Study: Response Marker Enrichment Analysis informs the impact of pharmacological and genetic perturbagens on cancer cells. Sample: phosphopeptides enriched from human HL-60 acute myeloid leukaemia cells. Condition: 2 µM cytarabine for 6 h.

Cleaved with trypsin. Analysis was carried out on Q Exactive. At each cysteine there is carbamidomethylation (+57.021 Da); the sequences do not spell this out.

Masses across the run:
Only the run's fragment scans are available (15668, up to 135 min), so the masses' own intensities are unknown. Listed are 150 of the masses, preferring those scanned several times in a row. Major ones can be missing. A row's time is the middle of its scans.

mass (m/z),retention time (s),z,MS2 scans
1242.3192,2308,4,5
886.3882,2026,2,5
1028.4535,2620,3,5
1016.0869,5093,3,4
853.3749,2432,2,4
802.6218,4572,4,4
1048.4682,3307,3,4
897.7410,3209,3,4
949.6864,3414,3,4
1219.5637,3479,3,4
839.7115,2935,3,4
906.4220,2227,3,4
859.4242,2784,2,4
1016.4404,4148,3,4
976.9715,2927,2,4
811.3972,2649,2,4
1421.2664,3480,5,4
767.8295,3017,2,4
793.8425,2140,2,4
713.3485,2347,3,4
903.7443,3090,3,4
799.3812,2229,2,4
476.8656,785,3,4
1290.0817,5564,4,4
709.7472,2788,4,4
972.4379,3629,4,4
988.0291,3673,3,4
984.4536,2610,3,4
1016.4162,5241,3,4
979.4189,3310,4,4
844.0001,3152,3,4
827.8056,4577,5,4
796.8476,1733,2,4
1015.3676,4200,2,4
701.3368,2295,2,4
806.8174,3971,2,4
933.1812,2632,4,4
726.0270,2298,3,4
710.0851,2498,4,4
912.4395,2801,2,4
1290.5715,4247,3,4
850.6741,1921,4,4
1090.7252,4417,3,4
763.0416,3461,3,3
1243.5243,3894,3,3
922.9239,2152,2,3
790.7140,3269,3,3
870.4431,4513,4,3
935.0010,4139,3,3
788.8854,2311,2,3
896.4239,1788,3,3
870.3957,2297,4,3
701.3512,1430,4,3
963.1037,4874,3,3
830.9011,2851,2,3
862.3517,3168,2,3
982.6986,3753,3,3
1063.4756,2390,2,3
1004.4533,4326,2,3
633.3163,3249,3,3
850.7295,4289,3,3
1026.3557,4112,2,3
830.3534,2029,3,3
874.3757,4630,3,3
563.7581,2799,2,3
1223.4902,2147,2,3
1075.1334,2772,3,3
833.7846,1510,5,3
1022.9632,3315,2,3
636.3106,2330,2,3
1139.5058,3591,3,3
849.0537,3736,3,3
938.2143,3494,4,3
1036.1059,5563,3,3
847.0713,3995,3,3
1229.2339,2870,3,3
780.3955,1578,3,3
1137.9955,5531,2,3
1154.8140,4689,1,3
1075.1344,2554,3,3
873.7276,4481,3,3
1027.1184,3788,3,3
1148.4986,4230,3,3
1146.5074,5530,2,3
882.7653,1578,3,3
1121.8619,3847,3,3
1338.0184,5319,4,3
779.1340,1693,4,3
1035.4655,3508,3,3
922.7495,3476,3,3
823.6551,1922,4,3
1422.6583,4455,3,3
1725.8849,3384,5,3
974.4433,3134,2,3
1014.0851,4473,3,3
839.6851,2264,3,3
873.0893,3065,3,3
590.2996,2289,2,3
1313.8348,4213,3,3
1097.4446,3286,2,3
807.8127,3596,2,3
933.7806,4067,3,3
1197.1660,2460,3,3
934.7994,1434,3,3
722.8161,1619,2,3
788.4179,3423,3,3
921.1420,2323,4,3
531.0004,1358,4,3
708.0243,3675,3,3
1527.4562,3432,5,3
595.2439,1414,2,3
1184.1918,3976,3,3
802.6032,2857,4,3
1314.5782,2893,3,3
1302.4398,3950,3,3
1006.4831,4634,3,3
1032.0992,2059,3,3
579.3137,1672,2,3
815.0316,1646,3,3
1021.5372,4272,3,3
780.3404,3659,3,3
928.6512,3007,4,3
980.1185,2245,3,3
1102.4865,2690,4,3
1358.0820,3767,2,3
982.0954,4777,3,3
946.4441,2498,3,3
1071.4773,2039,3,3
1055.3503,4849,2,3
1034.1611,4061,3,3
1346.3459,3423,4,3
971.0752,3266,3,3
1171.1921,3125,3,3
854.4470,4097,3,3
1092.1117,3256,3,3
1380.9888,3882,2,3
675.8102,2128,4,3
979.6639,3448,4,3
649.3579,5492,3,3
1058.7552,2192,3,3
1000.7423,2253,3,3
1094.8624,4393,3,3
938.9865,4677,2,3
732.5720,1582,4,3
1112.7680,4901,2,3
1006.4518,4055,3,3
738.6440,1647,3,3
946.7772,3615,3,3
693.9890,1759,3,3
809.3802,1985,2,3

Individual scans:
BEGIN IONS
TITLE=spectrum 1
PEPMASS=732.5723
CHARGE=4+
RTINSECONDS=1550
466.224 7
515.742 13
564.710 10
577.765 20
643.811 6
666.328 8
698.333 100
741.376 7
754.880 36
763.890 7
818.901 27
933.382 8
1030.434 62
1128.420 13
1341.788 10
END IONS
Putative peptide: AGIPQHHPPM[+15.9949]AQNLQYPDDS[+79.9663]DDEKK (prob. 0.90)
Interpreted peaks: {"y(9)(2+)": 564.710, "b(13)(2+)": 698.333, "b(7)": 741.376, "b(14)(2+)": 754.880, "b(15)(2+)": 818.901, "y(8)-H3PO4": 933.382, "y(9)-H3PO4": 1030.434, "y(9)": 1128.420}

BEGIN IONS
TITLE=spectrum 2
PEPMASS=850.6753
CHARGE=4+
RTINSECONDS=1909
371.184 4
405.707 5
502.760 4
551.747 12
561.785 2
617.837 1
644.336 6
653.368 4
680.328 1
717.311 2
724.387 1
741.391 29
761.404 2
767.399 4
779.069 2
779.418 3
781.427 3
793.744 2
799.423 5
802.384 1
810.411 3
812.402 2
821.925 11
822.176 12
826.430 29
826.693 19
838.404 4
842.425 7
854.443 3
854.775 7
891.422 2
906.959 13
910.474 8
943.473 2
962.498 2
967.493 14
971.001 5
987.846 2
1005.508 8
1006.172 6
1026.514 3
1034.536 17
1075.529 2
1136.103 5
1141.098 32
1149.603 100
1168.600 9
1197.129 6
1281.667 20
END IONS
Putative peptide: QGRPTLQEGPGLQQKPRPEAEPPS[+79.9663]PPSGDLR (prob. 0.90)
Interpreted peaks: {"y(8)-H3PO4(2+)": 405.707, "y(10)-H3PO4(2+)": 502.760, "y(10)(2+)": 551.747, "b(12)(2+)": 617.837, "y(6)": 644.336, "b(6)": 653.368, "y(7)": 741.391, "b(7)": 781.427, "y(8)-H3PO4": 810.411, "y(16)-H3PO4(2+)": 842.425, "y(16)(2+)": 891.422, "b(8)": 910.474, "b(9)": 967.493, "y(19)-H3PO4(2+)": 1034.536, "b(21)-NH3(2+)": 1141.098, "b(21)(2+)": 1149.603}

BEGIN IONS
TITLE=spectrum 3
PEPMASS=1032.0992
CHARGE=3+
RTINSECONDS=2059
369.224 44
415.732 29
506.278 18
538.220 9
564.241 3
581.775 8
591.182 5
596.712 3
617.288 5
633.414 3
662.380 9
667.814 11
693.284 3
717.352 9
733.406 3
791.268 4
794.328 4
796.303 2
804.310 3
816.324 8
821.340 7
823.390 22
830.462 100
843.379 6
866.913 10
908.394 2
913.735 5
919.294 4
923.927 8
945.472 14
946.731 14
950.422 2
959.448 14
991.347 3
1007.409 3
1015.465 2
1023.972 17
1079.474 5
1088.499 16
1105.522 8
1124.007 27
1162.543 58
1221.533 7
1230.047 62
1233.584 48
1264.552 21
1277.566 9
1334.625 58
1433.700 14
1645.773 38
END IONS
Putative peptide: AGEPNS[+79.9663]PDAEEANSPDVTAGCDPAGVHPPR (prob. 0.99)
Interpreted peaks: {"y(3)": 369.224, "y(8)(2+)": 415.732, "y(4)": 506.278, "b(6)-H3PO4": 538.220, "y(11)(2+)": 581.775, "internal PNS[+79.9663]PD": 591.182, "y(12)(2+)": 617.288, "y(6)": 662.380, "y(13)(2+)": 667.814, "y(14)(2+)": 717.352, "y(7)": 733.406, "b(9)-H3PO4": 821.340, "y(16)(2+)": 823.390, "y(8)": 830.462, "y(17)(2+)": 866.913, "y(18)(2+)": 923.927, "y(19)(2+)": 959.448, "y(20)-NH3(2+)": 1015.465, "y(20)(2+)": 1023.972, "y(21)-H2O(2+)": 1079.474, "y(21)(2+)": 1088.499, "y(10)": 1105.522, "y(22)(2+)": 1124.007, "y(11)": 1162.543, "y(24)-NH3(2+)": 1221.533, "y(24)(2+)": 1230.047, "y(12)": 1233.584, "y(25)-H3PO4(2+)": 1264.552, "y(13)": 1334.625, "y(14)": 1433.700, "y(16)": 1645.773}

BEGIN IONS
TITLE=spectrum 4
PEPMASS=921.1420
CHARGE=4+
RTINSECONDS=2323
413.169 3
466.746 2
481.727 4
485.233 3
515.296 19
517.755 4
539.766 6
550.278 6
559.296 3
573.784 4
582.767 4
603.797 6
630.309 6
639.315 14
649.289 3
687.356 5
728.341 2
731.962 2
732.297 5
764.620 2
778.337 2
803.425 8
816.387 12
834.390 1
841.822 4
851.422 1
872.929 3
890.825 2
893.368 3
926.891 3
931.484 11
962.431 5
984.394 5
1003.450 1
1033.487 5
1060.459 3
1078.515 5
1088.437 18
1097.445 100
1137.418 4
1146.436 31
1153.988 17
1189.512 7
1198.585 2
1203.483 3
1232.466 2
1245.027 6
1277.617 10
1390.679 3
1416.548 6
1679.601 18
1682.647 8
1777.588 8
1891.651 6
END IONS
Putative peptide: MLPHAPGVQM[+15.9949]QAIPEDAVHEDS[+79.9663]GDEDGEDPDKR (prob. 0.90)
Interpreted peaks: {"internal PEDA": 413.169, "y(4)": 515.296, "b(10)(2+)": 539.766, "b(5)": 550.278, "b(11)(2+)": 603.797, "y(5)": 630.309, "b(12)(2+)": 639.315, "y(20)(3+)": 764.620, "b(8)": 803.425, "y(7)": 816.387, "y(15)-H3PO4(2+)": 841.822, "y(15)(2+)": 890.825, "y(17)-H3PO4(2+)": 926.891, "b(9)": 931.484, "y(18)-H3PO4(2+)": 984.394, "y(9)": 1060.459, "b(10)": 1078.515, "y(20)-H3PO4(2+)": 1097.445, "y(20)-H2O(2+)": 1137.418, "y(20)(2+)": 1146.436, "y(21)-H3PO4(2+)": 1153.988, "y(22)-H3PO4(2+)": 1189.512, "b(23)-H2O(2+)": 1245.027, "b(12)": 1277.617, "b(13)": 1390.679, "y(13)-H3PO4": 1416.548, "y(15)-H3PO4": 1682.647}

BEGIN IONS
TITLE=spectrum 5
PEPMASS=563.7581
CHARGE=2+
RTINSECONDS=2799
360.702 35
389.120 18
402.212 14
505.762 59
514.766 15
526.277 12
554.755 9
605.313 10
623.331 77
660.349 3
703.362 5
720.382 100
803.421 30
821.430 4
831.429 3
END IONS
Putative peptide: QPT[+79.9663]PPFFGR (prob. 0.99)
Interpreted peaks: {"y(6)(2+)": 360.702, "b(3)-H2O": 389.120, "y(7)-H3PO4(2+)": 402.212, "prec-H3PO4(2+)": 514.766, "y(4)": 526.277, "prec-H2O(2+)": 554.755, "y(5)": 623.331, "y(6)-NH3": 703.362, "y(6)": 720.382, "y(7)-H3PO4": 803.421}

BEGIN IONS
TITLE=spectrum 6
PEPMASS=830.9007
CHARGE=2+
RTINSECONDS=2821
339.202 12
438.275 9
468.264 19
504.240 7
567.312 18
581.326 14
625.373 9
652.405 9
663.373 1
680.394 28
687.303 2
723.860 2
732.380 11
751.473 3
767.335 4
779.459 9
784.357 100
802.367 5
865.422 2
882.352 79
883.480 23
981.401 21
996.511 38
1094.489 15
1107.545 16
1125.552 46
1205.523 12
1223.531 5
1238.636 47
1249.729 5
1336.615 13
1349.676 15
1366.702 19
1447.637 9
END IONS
Putative peptide: VPQLEIVPNS[+79.9663]AEER (prob. 0.99)
Interpreted peaks: {"internal PQL": 339.202, "b(4)": 438.275, "y(4)": 504.240, "b(5)": 567.312, "internal PQLEI": 581.326, "a(6)": 652.405, "b(6)-NH3": 663.373, "b(6)": 680.394, "y(6)-H3PO4": 687.303, "y(13)-H3PO4(2+)": 732.380, "a(7)": 751.473, "b(7)": 779.459, "y(7)-H3PO4": 784.357, "y(8)": 981.401, "y(9)-H3PO4": 996.511, "y(9)": 1094.489, "y(10)-H3PO4": 1125.552, "y(10)-H2O": 1205.523, "y(10)": 1223.531, "y(11)-H3PO4": 1238.636, "y(11)": 1336.615, "y(12)-H3PO4": 1366.702, "y(12)-NH3": 1447.637}

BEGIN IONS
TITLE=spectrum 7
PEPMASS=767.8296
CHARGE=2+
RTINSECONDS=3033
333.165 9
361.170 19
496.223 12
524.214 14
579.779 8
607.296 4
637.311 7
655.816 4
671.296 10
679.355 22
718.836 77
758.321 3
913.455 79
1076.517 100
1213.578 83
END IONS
Putative peptide: GS[+79.9663]PHYFSPFRPY (prob. 0.99)
Interpreted peaks: {"b(10)-H3PO4(2+)": 579.779, "y(9)(2+)": 607.296, "y(10)(2+)": 655.816, "b(6)-H3PO4": 671.296, "y(5)": 679.355, "prec-H3PO4(2+)": 718.836, "b(7)-H3PO4": 758.321, "y(7)": 913.455, "y(8)": 1076.517, "y(9)": 1213.578}

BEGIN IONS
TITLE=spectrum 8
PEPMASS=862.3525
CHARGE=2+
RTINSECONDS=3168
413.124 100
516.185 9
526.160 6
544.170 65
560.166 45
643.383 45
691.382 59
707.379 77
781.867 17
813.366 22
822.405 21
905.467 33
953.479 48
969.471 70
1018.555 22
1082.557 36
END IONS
Putative peptide: [+42.0106]-S[+79.9663]GDEMIFDPTM[+15.9949]SKK (prob. 0.90)
Interpreted peaks: {"b(4)-H3PO4": 413.124, "b(5)-H3PO4": 544.170, "y(6)": 707.379, "prec-H3PO4(2+)": 813.366, "y(7)": 822.405, "y(8)-CH4SO": 905.467, "y(8)": 969.471, "y(9)-CH4SO": 1018.555, "y(9)": 1082.557}

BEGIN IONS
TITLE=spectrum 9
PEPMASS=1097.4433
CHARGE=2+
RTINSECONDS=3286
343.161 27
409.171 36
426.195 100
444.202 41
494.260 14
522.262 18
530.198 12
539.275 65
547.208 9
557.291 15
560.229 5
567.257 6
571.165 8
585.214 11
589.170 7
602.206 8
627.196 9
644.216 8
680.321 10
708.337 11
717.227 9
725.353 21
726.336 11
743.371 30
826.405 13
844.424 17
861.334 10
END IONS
Putative peptide: DNLTLWTSDQQDDDGGEGNN (prob. 0.90)
Interpreted peaks: {"b(3)": 343.161, "b(4)-H2O": 426.195, "b(4)": 444.202, "b(5)-H2O": 539.275, "y(6)": 547.208, "b(5)": 557.291, "b(6)-H2O": 725.353, "b(6)-NH3": 726.336, "b(6)": 743.371, "b(7)-H2O": 826.405, "b(7)": 844.424}

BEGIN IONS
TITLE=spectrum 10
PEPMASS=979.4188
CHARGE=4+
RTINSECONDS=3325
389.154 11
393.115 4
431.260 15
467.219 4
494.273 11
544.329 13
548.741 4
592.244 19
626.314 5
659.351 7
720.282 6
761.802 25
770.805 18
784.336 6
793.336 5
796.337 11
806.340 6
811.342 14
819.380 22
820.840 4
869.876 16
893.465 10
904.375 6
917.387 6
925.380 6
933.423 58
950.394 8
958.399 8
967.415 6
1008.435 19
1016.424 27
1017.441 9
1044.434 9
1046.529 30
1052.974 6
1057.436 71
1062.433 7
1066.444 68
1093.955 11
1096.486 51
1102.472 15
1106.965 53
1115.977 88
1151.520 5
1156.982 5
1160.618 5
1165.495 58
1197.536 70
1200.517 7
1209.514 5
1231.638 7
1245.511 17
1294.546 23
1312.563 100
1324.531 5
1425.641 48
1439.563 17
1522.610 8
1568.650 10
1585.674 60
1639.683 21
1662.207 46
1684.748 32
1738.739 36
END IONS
Putative peptide: AKS[+79.9663]PQPPVEEEDEHFDDTVVCLDTYNCDLHFK (prob. 0.90)
Interpreted peaks: {"internal S[+79.9663]PQ": 393.115, "y(7)(2+)": 467.219, "b(5)-H3PO4": 494.273, "y(4)": 544.329, "y(8)(2+)": 548.741, "b(5)": 592.244, "y(5)": 659.351, "y(12)-H2O(2+)": 784.336, "y(12)(2+)": 793.336, "y(6)": 819.380, "y(7)": 933.423, "b(16)(2+)": 958.399, "b(18)-H3PO4(2+)": 1017.441, "b(18)-H2O(2+)": 1057.436, "y(8)": 1096.486, "b(19)-H2O(2+)": 1106.965, "b(20)-NH3(2+)": 1156.982, "b(20)(2+)": 1165.495, "y(9)": 1197.536, "b(21)(2+)": 1245.511, "y(10)-H2O": 1294.546, "y(10)": 1312.563, "y(11)": 1425.641, "y(12)-NH3": 1568.650, "y(12)": 1585.674, "y(27)(2+)": 1662.207, "y(13)": 1684.748}

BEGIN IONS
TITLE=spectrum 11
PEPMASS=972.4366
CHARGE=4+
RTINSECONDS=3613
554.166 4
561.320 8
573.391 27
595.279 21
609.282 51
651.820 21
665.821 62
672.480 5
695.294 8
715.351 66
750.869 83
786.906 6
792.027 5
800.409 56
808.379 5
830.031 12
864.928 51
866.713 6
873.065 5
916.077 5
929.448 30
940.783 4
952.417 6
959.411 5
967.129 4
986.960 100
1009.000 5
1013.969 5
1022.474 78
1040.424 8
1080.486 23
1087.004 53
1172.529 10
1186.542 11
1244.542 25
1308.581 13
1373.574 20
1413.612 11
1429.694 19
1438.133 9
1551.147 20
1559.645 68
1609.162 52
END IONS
Putative peptide: CGSGPVHISGQHLVAVEEDAES[+79.9663]EDEEEEDVKLLSI (prob. 0.50) or CGSGPVHISGQHLVAVEEDAESEDEEEEDVKLLS[+79.9663]I (prob. 0.35)
Interpreted peaks (best match): {"y(5)": 573.391, "b(12)(2+)": 609.282, "b(13)(2+)": 665.821, "b(7)": 695.294, "b(14)(2+)": 715.351, "b(15)(2+)": 750.869, "b(16)(2+)": 800.409, "b(8)": 808.379, "b(17)(2+)": 864.928, "b(18)(2+)": 929.448, "b(10)": 952.417, "b(19)(2+)": 986.960, "b(20)-NH3(2+)": 1013.969, "b(20)(2+)": 1022.474, "b(11)": 1080.486, "b(21)(2+)": 1087.004, "b(14)": 1429.694}

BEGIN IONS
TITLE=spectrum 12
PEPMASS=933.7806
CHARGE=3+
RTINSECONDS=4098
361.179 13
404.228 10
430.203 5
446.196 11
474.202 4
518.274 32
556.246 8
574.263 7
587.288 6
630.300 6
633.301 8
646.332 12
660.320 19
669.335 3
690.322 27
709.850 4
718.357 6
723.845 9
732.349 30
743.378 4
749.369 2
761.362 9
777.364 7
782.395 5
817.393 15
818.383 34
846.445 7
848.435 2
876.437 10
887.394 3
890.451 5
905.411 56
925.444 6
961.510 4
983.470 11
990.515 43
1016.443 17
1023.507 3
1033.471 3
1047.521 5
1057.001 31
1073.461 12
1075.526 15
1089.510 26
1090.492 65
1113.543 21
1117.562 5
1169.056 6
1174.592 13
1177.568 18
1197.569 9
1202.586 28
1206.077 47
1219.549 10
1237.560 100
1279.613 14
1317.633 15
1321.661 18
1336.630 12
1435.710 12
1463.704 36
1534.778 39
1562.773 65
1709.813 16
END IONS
Putative peptide: SGPFGQIFRPDNFVFGQSGAGN[+0.9840]NWAK (prob. 0.90) or SGPFGQIFRPDNFVFGQSGAGNN[+0.9840]WAK (prob. 0.05)
Interpreted peaks (best match): {"y(3)": 404.228, "b(5)": 446.196, "y(4)": 518.274, "b(6)-H2O": 556.246, "b(6)": 574.263, "y(5)": 633.301, "b(7)-H2O": 669.335, "y(6)": 690.322, "b(13)-NH3(2+)": 723.845, "b(13)(2+)": 732.349, "y(7)": 761.362, "b(8)-NH3": 817.393, "y(8)": 818.383, "y(9)-H2O": 887.394, "y(9)": 905.411, "y(18)(2+)": 983.470, "b(9)": 990.515, "y(10)-NH3": 1016.443, "y(10)": 1033.471, "y(19)(2+)": 1057.001, "y(11)-NH3": 1073.461, "y(11)": 1090.492, "y(20)(2+)": 1113.543, "y(21)-NH3(2+)": 1169.056, "y(21)(2+)": 1177.568, "y(22)-NH3(2+)": 1197.569, "b(11)": 1202.586, "y(22)(2+)": 1206.077, "y(12)-H2O": 1219.549, "y(12)": 1237.560, "y(23)(2+)": 1279.613, "y(13)": 1336.630, "a(13)": 1435.710, "b(13)": 1463.704, "a(14)": 1534.778, "b(14)": 1562.773}

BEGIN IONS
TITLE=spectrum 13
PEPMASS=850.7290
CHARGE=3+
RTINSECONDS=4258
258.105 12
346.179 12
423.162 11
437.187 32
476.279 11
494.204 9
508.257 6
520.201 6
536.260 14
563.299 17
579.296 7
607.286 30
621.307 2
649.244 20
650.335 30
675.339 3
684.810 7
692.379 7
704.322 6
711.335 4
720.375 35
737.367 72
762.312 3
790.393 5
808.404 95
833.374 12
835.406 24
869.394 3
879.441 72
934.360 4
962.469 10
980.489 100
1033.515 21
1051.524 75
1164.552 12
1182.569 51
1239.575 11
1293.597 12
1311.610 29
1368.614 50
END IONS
Putative peptide: LCYVALDFEQEMATAASSSSLEK (prob. 0.99)
Interpreted peaks: {"b(3)": 437.187, "internal CYVA": 494.204, "internal DFEQ": 520.201, "y(5)": 563.299, "a(5)": 579.296, "b(5)": 607.286, "y(6)": 650.335, "a(6)": 692.379, "y(14)-H2O(2+)": 711.335, "b(6)": 720.375, "y(7)": 737.367, "y(8)-H2O": 790.393, "y(8)": 808.404, "b(7)": 835.406, "y(9)": 879.441, "y(10)-H2O": 962.469, "y(10)": 980.489, "y(11)-H2O": 1033.515, "y(11)": 1051.524, "y(12)-H2O": 1164.552, "y(12)": 1182.569, "b(10)": 1239.575, "y(13)-H2O": 1293.597, "y(13)": 1311.610, "b(11)": 1368.614}

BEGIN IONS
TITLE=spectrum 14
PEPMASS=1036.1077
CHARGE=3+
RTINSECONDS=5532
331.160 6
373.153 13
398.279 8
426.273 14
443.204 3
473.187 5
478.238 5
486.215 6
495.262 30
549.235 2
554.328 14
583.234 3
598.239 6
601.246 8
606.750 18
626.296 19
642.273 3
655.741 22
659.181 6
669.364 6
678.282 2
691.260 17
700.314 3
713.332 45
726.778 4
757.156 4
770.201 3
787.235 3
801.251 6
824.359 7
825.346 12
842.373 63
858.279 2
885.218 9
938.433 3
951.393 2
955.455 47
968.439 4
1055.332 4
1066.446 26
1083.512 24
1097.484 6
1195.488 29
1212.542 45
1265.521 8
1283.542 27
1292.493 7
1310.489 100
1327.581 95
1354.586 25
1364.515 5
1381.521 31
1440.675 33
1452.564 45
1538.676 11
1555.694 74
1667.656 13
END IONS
Putative peptide: AALGLQDS[+79.9663]DDEDAAVDIDEQIESMFNSK (prob. 0.99)
Interpreted peaks: {"y(3)-NH3": 331.160, "a(5)": 398.279, "b(5)": 426.273, "internal DIDE": 473.187, "y(8)(2+)": 478.238, "y(4)": 495.262, "b(6)": 554.328, "y(5)": 626.296, "b(7)": 669.364, "y(6)": 713.332, "y(7)-H2O": 824.359, "y(7)-NH3": 825.346, "y(7)": 842.373, "y(8)-NH3": 938.433, "b(9)": 951.393, "y(8)": 955.455, "b(10)-H3PO4": 968.439, "y(9)": 1083.512, "b(11)-H3PO4": 1097.484, "y(10)": 1212.542, "b(13)-H3PO4": 1283.542, "b(12)-H2O": 1292.493, "b(12)": 1310.489, "y(11)": 1327.581, "b(14)-H3PO4": 1354.586, "b(13)-NH3": 1364.515, "b(13)": 1381.521, "y(12)": 1440.675, "b(14)": 1452.564, "y(13)-NH3": 1538.676, "y(13)": 1555.694}

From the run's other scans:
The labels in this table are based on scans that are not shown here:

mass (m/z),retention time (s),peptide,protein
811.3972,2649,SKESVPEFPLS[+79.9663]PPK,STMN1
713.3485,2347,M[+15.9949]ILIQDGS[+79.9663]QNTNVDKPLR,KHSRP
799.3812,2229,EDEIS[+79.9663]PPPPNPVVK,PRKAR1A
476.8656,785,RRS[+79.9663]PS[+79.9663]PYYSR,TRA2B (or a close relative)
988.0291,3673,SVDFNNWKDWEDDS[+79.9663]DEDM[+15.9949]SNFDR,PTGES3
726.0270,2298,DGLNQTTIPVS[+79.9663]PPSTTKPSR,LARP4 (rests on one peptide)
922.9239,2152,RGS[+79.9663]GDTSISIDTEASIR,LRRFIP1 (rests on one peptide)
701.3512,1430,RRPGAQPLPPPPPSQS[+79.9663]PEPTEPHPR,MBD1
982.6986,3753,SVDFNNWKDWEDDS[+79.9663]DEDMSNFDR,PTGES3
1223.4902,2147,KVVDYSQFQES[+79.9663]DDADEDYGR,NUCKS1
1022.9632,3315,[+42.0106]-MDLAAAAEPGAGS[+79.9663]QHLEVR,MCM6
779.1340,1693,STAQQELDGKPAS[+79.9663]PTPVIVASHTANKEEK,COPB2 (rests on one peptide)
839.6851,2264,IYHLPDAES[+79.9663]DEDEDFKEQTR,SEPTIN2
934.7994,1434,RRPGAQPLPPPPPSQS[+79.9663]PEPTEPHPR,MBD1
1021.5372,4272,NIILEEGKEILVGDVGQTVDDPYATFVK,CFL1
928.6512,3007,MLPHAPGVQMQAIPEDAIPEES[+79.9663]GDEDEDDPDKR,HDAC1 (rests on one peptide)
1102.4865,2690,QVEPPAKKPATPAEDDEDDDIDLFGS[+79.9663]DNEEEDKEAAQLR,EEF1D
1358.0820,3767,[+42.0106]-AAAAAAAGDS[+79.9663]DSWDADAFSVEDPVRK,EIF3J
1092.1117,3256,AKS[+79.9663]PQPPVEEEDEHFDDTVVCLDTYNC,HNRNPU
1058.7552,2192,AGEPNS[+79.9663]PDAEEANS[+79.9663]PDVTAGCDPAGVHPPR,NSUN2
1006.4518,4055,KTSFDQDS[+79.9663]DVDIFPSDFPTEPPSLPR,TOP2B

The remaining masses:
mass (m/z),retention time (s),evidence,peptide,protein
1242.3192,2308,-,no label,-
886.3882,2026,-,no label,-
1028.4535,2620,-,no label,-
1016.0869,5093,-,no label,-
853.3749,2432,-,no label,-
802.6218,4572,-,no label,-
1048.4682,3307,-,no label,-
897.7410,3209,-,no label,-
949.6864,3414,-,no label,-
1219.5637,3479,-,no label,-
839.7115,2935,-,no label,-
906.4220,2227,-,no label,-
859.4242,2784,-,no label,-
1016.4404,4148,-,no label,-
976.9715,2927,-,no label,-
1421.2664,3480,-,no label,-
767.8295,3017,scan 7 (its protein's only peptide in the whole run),GS[+79.9663]PHYFSPFRPY,SRSF9 (rests on one peptide)
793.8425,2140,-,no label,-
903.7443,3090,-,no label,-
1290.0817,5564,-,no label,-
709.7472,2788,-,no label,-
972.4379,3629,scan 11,CGSGPVHISGQHLVAVEEDAES[+79.9663]EDEEEEDVKLLSI (site uncertain),NPM1
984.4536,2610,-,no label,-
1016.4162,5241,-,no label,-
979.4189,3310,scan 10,AKS[+79.9663]PQPPVEEEDEHFDDTVVCLDTYNCDLHFK,HNRNPU
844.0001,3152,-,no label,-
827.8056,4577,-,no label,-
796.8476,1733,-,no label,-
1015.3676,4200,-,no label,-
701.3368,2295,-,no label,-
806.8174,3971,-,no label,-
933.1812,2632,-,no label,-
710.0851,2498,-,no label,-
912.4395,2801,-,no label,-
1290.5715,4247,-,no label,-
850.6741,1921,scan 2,QGRPTLQEGPGLQQKPRPEAEPPS[+79.9663]PPSGDLR,TBC1D22A
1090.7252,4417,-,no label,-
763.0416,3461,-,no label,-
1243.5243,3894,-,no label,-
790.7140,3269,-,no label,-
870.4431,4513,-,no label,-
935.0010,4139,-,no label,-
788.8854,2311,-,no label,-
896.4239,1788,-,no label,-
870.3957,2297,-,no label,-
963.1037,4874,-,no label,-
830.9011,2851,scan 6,VPQLEIVPNS[+79.9663]AEER,"CSN1S1 of Bos taurus, a contaminant"
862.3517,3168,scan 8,[+42.0106]-S[+79.9663]GDEMIFDPTM[+15.9949]SKK,EIF2S2
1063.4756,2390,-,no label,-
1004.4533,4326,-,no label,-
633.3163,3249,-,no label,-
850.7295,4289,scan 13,LCYVALDFEQEMATAASSSSLEK,ACTB (or a close relative)
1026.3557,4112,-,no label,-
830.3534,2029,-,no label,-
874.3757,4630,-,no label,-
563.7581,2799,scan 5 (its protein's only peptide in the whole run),QPT[+79.9663]PPFFGR,RBM14 (rests on one peptide)
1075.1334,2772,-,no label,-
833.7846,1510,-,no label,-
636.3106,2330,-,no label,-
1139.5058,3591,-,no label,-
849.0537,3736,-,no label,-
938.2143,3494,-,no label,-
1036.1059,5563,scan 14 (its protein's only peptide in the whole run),AALGLQDS[+79.9663]DDEDAAVDIDEQIESMFNSK,DDX46 (rests on one peptide)
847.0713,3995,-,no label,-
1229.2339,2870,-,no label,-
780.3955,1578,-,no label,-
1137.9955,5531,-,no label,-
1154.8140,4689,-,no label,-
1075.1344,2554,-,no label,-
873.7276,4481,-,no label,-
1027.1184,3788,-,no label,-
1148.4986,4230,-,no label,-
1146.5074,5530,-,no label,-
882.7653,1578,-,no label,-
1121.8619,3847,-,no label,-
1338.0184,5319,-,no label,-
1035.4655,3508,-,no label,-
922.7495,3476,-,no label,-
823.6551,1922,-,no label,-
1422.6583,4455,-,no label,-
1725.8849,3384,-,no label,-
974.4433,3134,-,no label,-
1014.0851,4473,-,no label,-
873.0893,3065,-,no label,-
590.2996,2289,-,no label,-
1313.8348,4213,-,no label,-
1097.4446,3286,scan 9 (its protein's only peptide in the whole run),DNLTLWTSDQQDDDGGEGNN,YWHAG (rests on one peptide)
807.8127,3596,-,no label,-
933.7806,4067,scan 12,SGPFGQIFRPDNFVFGQSGAGN[+0.9840]NWAK (site uncertain),TUBB (or a close relative)
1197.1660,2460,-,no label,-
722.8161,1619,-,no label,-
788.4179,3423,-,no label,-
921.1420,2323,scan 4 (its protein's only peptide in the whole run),MLPHAPGVQM[+15.9949]QAIPEDAVHEDS[+79.9663]GDEDGEDPDKR,HDAC2 (rests on one peptide)
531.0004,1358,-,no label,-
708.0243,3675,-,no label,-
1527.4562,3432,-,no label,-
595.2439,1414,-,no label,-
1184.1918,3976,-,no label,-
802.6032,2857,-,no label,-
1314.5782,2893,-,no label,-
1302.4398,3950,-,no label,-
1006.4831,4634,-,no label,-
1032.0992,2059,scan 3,AGEPNS[+79.9663]PDAEEANSPDVTAGCDPAGVHPPR,NSUN2
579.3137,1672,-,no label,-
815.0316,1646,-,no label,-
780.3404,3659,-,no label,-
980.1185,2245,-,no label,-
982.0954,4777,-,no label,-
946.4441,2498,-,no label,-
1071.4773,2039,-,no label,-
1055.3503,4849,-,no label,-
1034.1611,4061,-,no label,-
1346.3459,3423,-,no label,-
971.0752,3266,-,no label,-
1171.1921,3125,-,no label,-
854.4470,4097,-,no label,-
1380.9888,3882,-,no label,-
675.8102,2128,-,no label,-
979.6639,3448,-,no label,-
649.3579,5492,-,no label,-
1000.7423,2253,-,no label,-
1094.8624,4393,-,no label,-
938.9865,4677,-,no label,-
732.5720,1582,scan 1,AGIPQHHPPM[+15.9949]AQNLQYPDDS[+79.9663]DDEKK,NECTIN1
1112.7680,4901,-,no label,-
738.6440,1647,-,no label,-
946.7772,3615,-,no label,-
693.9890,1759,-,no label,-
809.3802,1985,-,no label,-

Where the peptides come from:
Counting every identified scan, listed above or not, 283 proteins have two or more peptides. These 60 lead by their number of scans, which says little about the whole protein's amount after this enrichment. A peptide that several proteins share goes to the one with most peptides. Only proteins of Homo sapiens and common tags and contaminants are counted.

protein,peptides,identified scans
"Nucleophosmin (NPM1, P06748)",15,95
"Serine/arginine repetitive matrix protein 2 (SRRM2, Q9UQ35)",29,55
"Transcription intermediary factor 1-beta (TRIM28, Q13263)",10,44
"Lymphocyte-specific protein 1 (LSP1, P33241)",5,42
"Prostaglandin E synthase 3 (PTGES3, Q15185)",2,38
"Eukaryotic translation initiation factor 4E-binding protein 1 (EIF4EBP1, Q13541)",5,36
"Eukaryotic translation initiation factor 2 subunit 2 (EIF2S2, P20042)",3,23
"La-related protein 1 (LARP1, Q6PKG0)",11,19
"TP53-binding protein 1 (TP53BP1, Q12888)",12,18
"Coiled-coil domain-containing protein 86 (CCDC86, Q9H6F5)",5,17
"Alpha-S1-casein (CSN1S1, P02662, Bos taurus), a common contaminant",4,17
"Bcl-2-associated transcription factor 1 (BCLAF1, Q9NYF8)",9,16
"Rho guanine nucleotide exchange factor 2 (ARHGEF2, Q92974)",4,16
"Reticulon-4 (RTN4, Q9NQC3)",3,16
"Eukaryotic translation initiation factor 3 subunit J (EIF3J, O75822)",2,16
"Stathmin (STMN1, P16949)",4,15
"DNA topoisomerase 2-beta (TOP2B, Q02880)",7,14
"Retinoblastoma-associated protein (RB1, P06400)",5,14
"Large ribosomal subunit protein P2 (RPLP2, P05387)",3,14
"mRNA-decapping enzyme 1A (DCP1A, Q9NPI6)",6,13
"Chromosome alignment-maintaining phosphoprotein 1 (CHAMP1, Q96JM3)",6,13
"Protein LSM14 homolog A (LSM14A, Q8ND56)",6,13
"Heterogeneous nuclear ribonucleoprotein U (HNRNPU, Q00839)",5,13
"Actin, cytoplasmic 1 (ACTB, P60709) (or a close relative)",4,13
"Lamina-associated polypeptide 2, isoforms beta/gamma (TMPO, P42167)",3,13
"Torsin-1A-interacting protein 1 (TOR1AIP1, Q5JTV8)",2,13
"Heterogeneous nuclear ribonucleoprotein K (HNRNPK, P61978)",3,12
"Tubulin alpha-1B chain (TUBA1B, P68363) (or a close relative)",5,11
"Ataxin-2-like protein (ATXN2L, Q8WWM7)",4,11
"DNA replication licensing factor MCM2 (MCM2, P49736)",4,11
"Nuclear ubiquitous casein and cyclin-dependent kinase substrate 1 (NUCKS1, Q9H1E3)",4,11
"Serine/arginine repetitive matrix protein 1 (SRRM1, Q8IYB3)",7,10
"Forkhead box protein K1 (FOXK1, P85037)",4,10
"Enhancer of mRNA-decapping protein 4 (EDC4, Q6P2E9)",4,10
"Poly(rC)-binding protein 1 (PCBP1, Q15365)",3,10
"Ras GTPase-activating protein-binding protein 1 (G3BP1, Q13283)",2,10
"RNA cytosine C(5)-methyltransferase NSUN2 (NSUN2, Q08J23)",2,10
"Methyl-CpG-binding domain protein 1 (MBD1, Q9UIS9)",2,10
"Rho guanine nucleotide exchange factor 18 (ARHGEF18, Q6ZSZ5)",5,9
"Tubulin beta chain (TUBB, P07437) (or a close relative)",5,9
"Nuclear receptor corepressor 2 (NCOR2, Q9Y618)",4,9
"Rho GTPase-activating protein 17 (ARHGAP17, Q68EM7)",3,9
"Far upstream element-binding protein 2 (KHSRP, Q92945)",3,9
"Glyceraldehyde-3-phosphate dehydrogenase (GAPDH, P04406)",2,9
"Lysine-specific histone demethylase 1A (KDM1A, O60341)",2,9
"Treacle protein (TCOF1, Q13428)",6,8
"E3 ubiquitin-protein ligase MYCBP2 (MYCBP2, O75592)",4,8
"Linker for activation of T-cells family member 2 (LAT2, Q9GZY6)",4,8
"SWI/SNF-related matrix-associated actin-dependent regulator of chromatin subfamily A member 5 (SMARCA5, O60264)",4,8
"ATP-binding cassette sub-family F member 1 (ABCF1, Q8NE71)",4,8
"Elongation factor 1-delta (EEF1D, P29692)",3,8
"Extended synaptotagmin-2 (ESYT2, A0FGR8)",3,8
"Cofilin-1 (CFL1, P23528)",2,8
"Heterogeneous nuclear ribonucleoprotein U-like protein 1 (HNRNPUL1, Q9BUJ2)",2,8
"Splicing factor 45 (RBM17, Q96I25)",2,8
"Mediator of DNA damage checkpoint protein 1 (MDC1, Q14676)",5,7
"Protein PML (PML, P29590)",5,7
"Sequestosome-1 (SQSTM1, Q13501)",5,7
"182 kDa tankyrase-1-binding protein (TNKS1BP1, Q9C0C2)",5,7
"Palmitoyltransferase ZDHHC5 (ZDHHC5, Q9C0B5)",5,7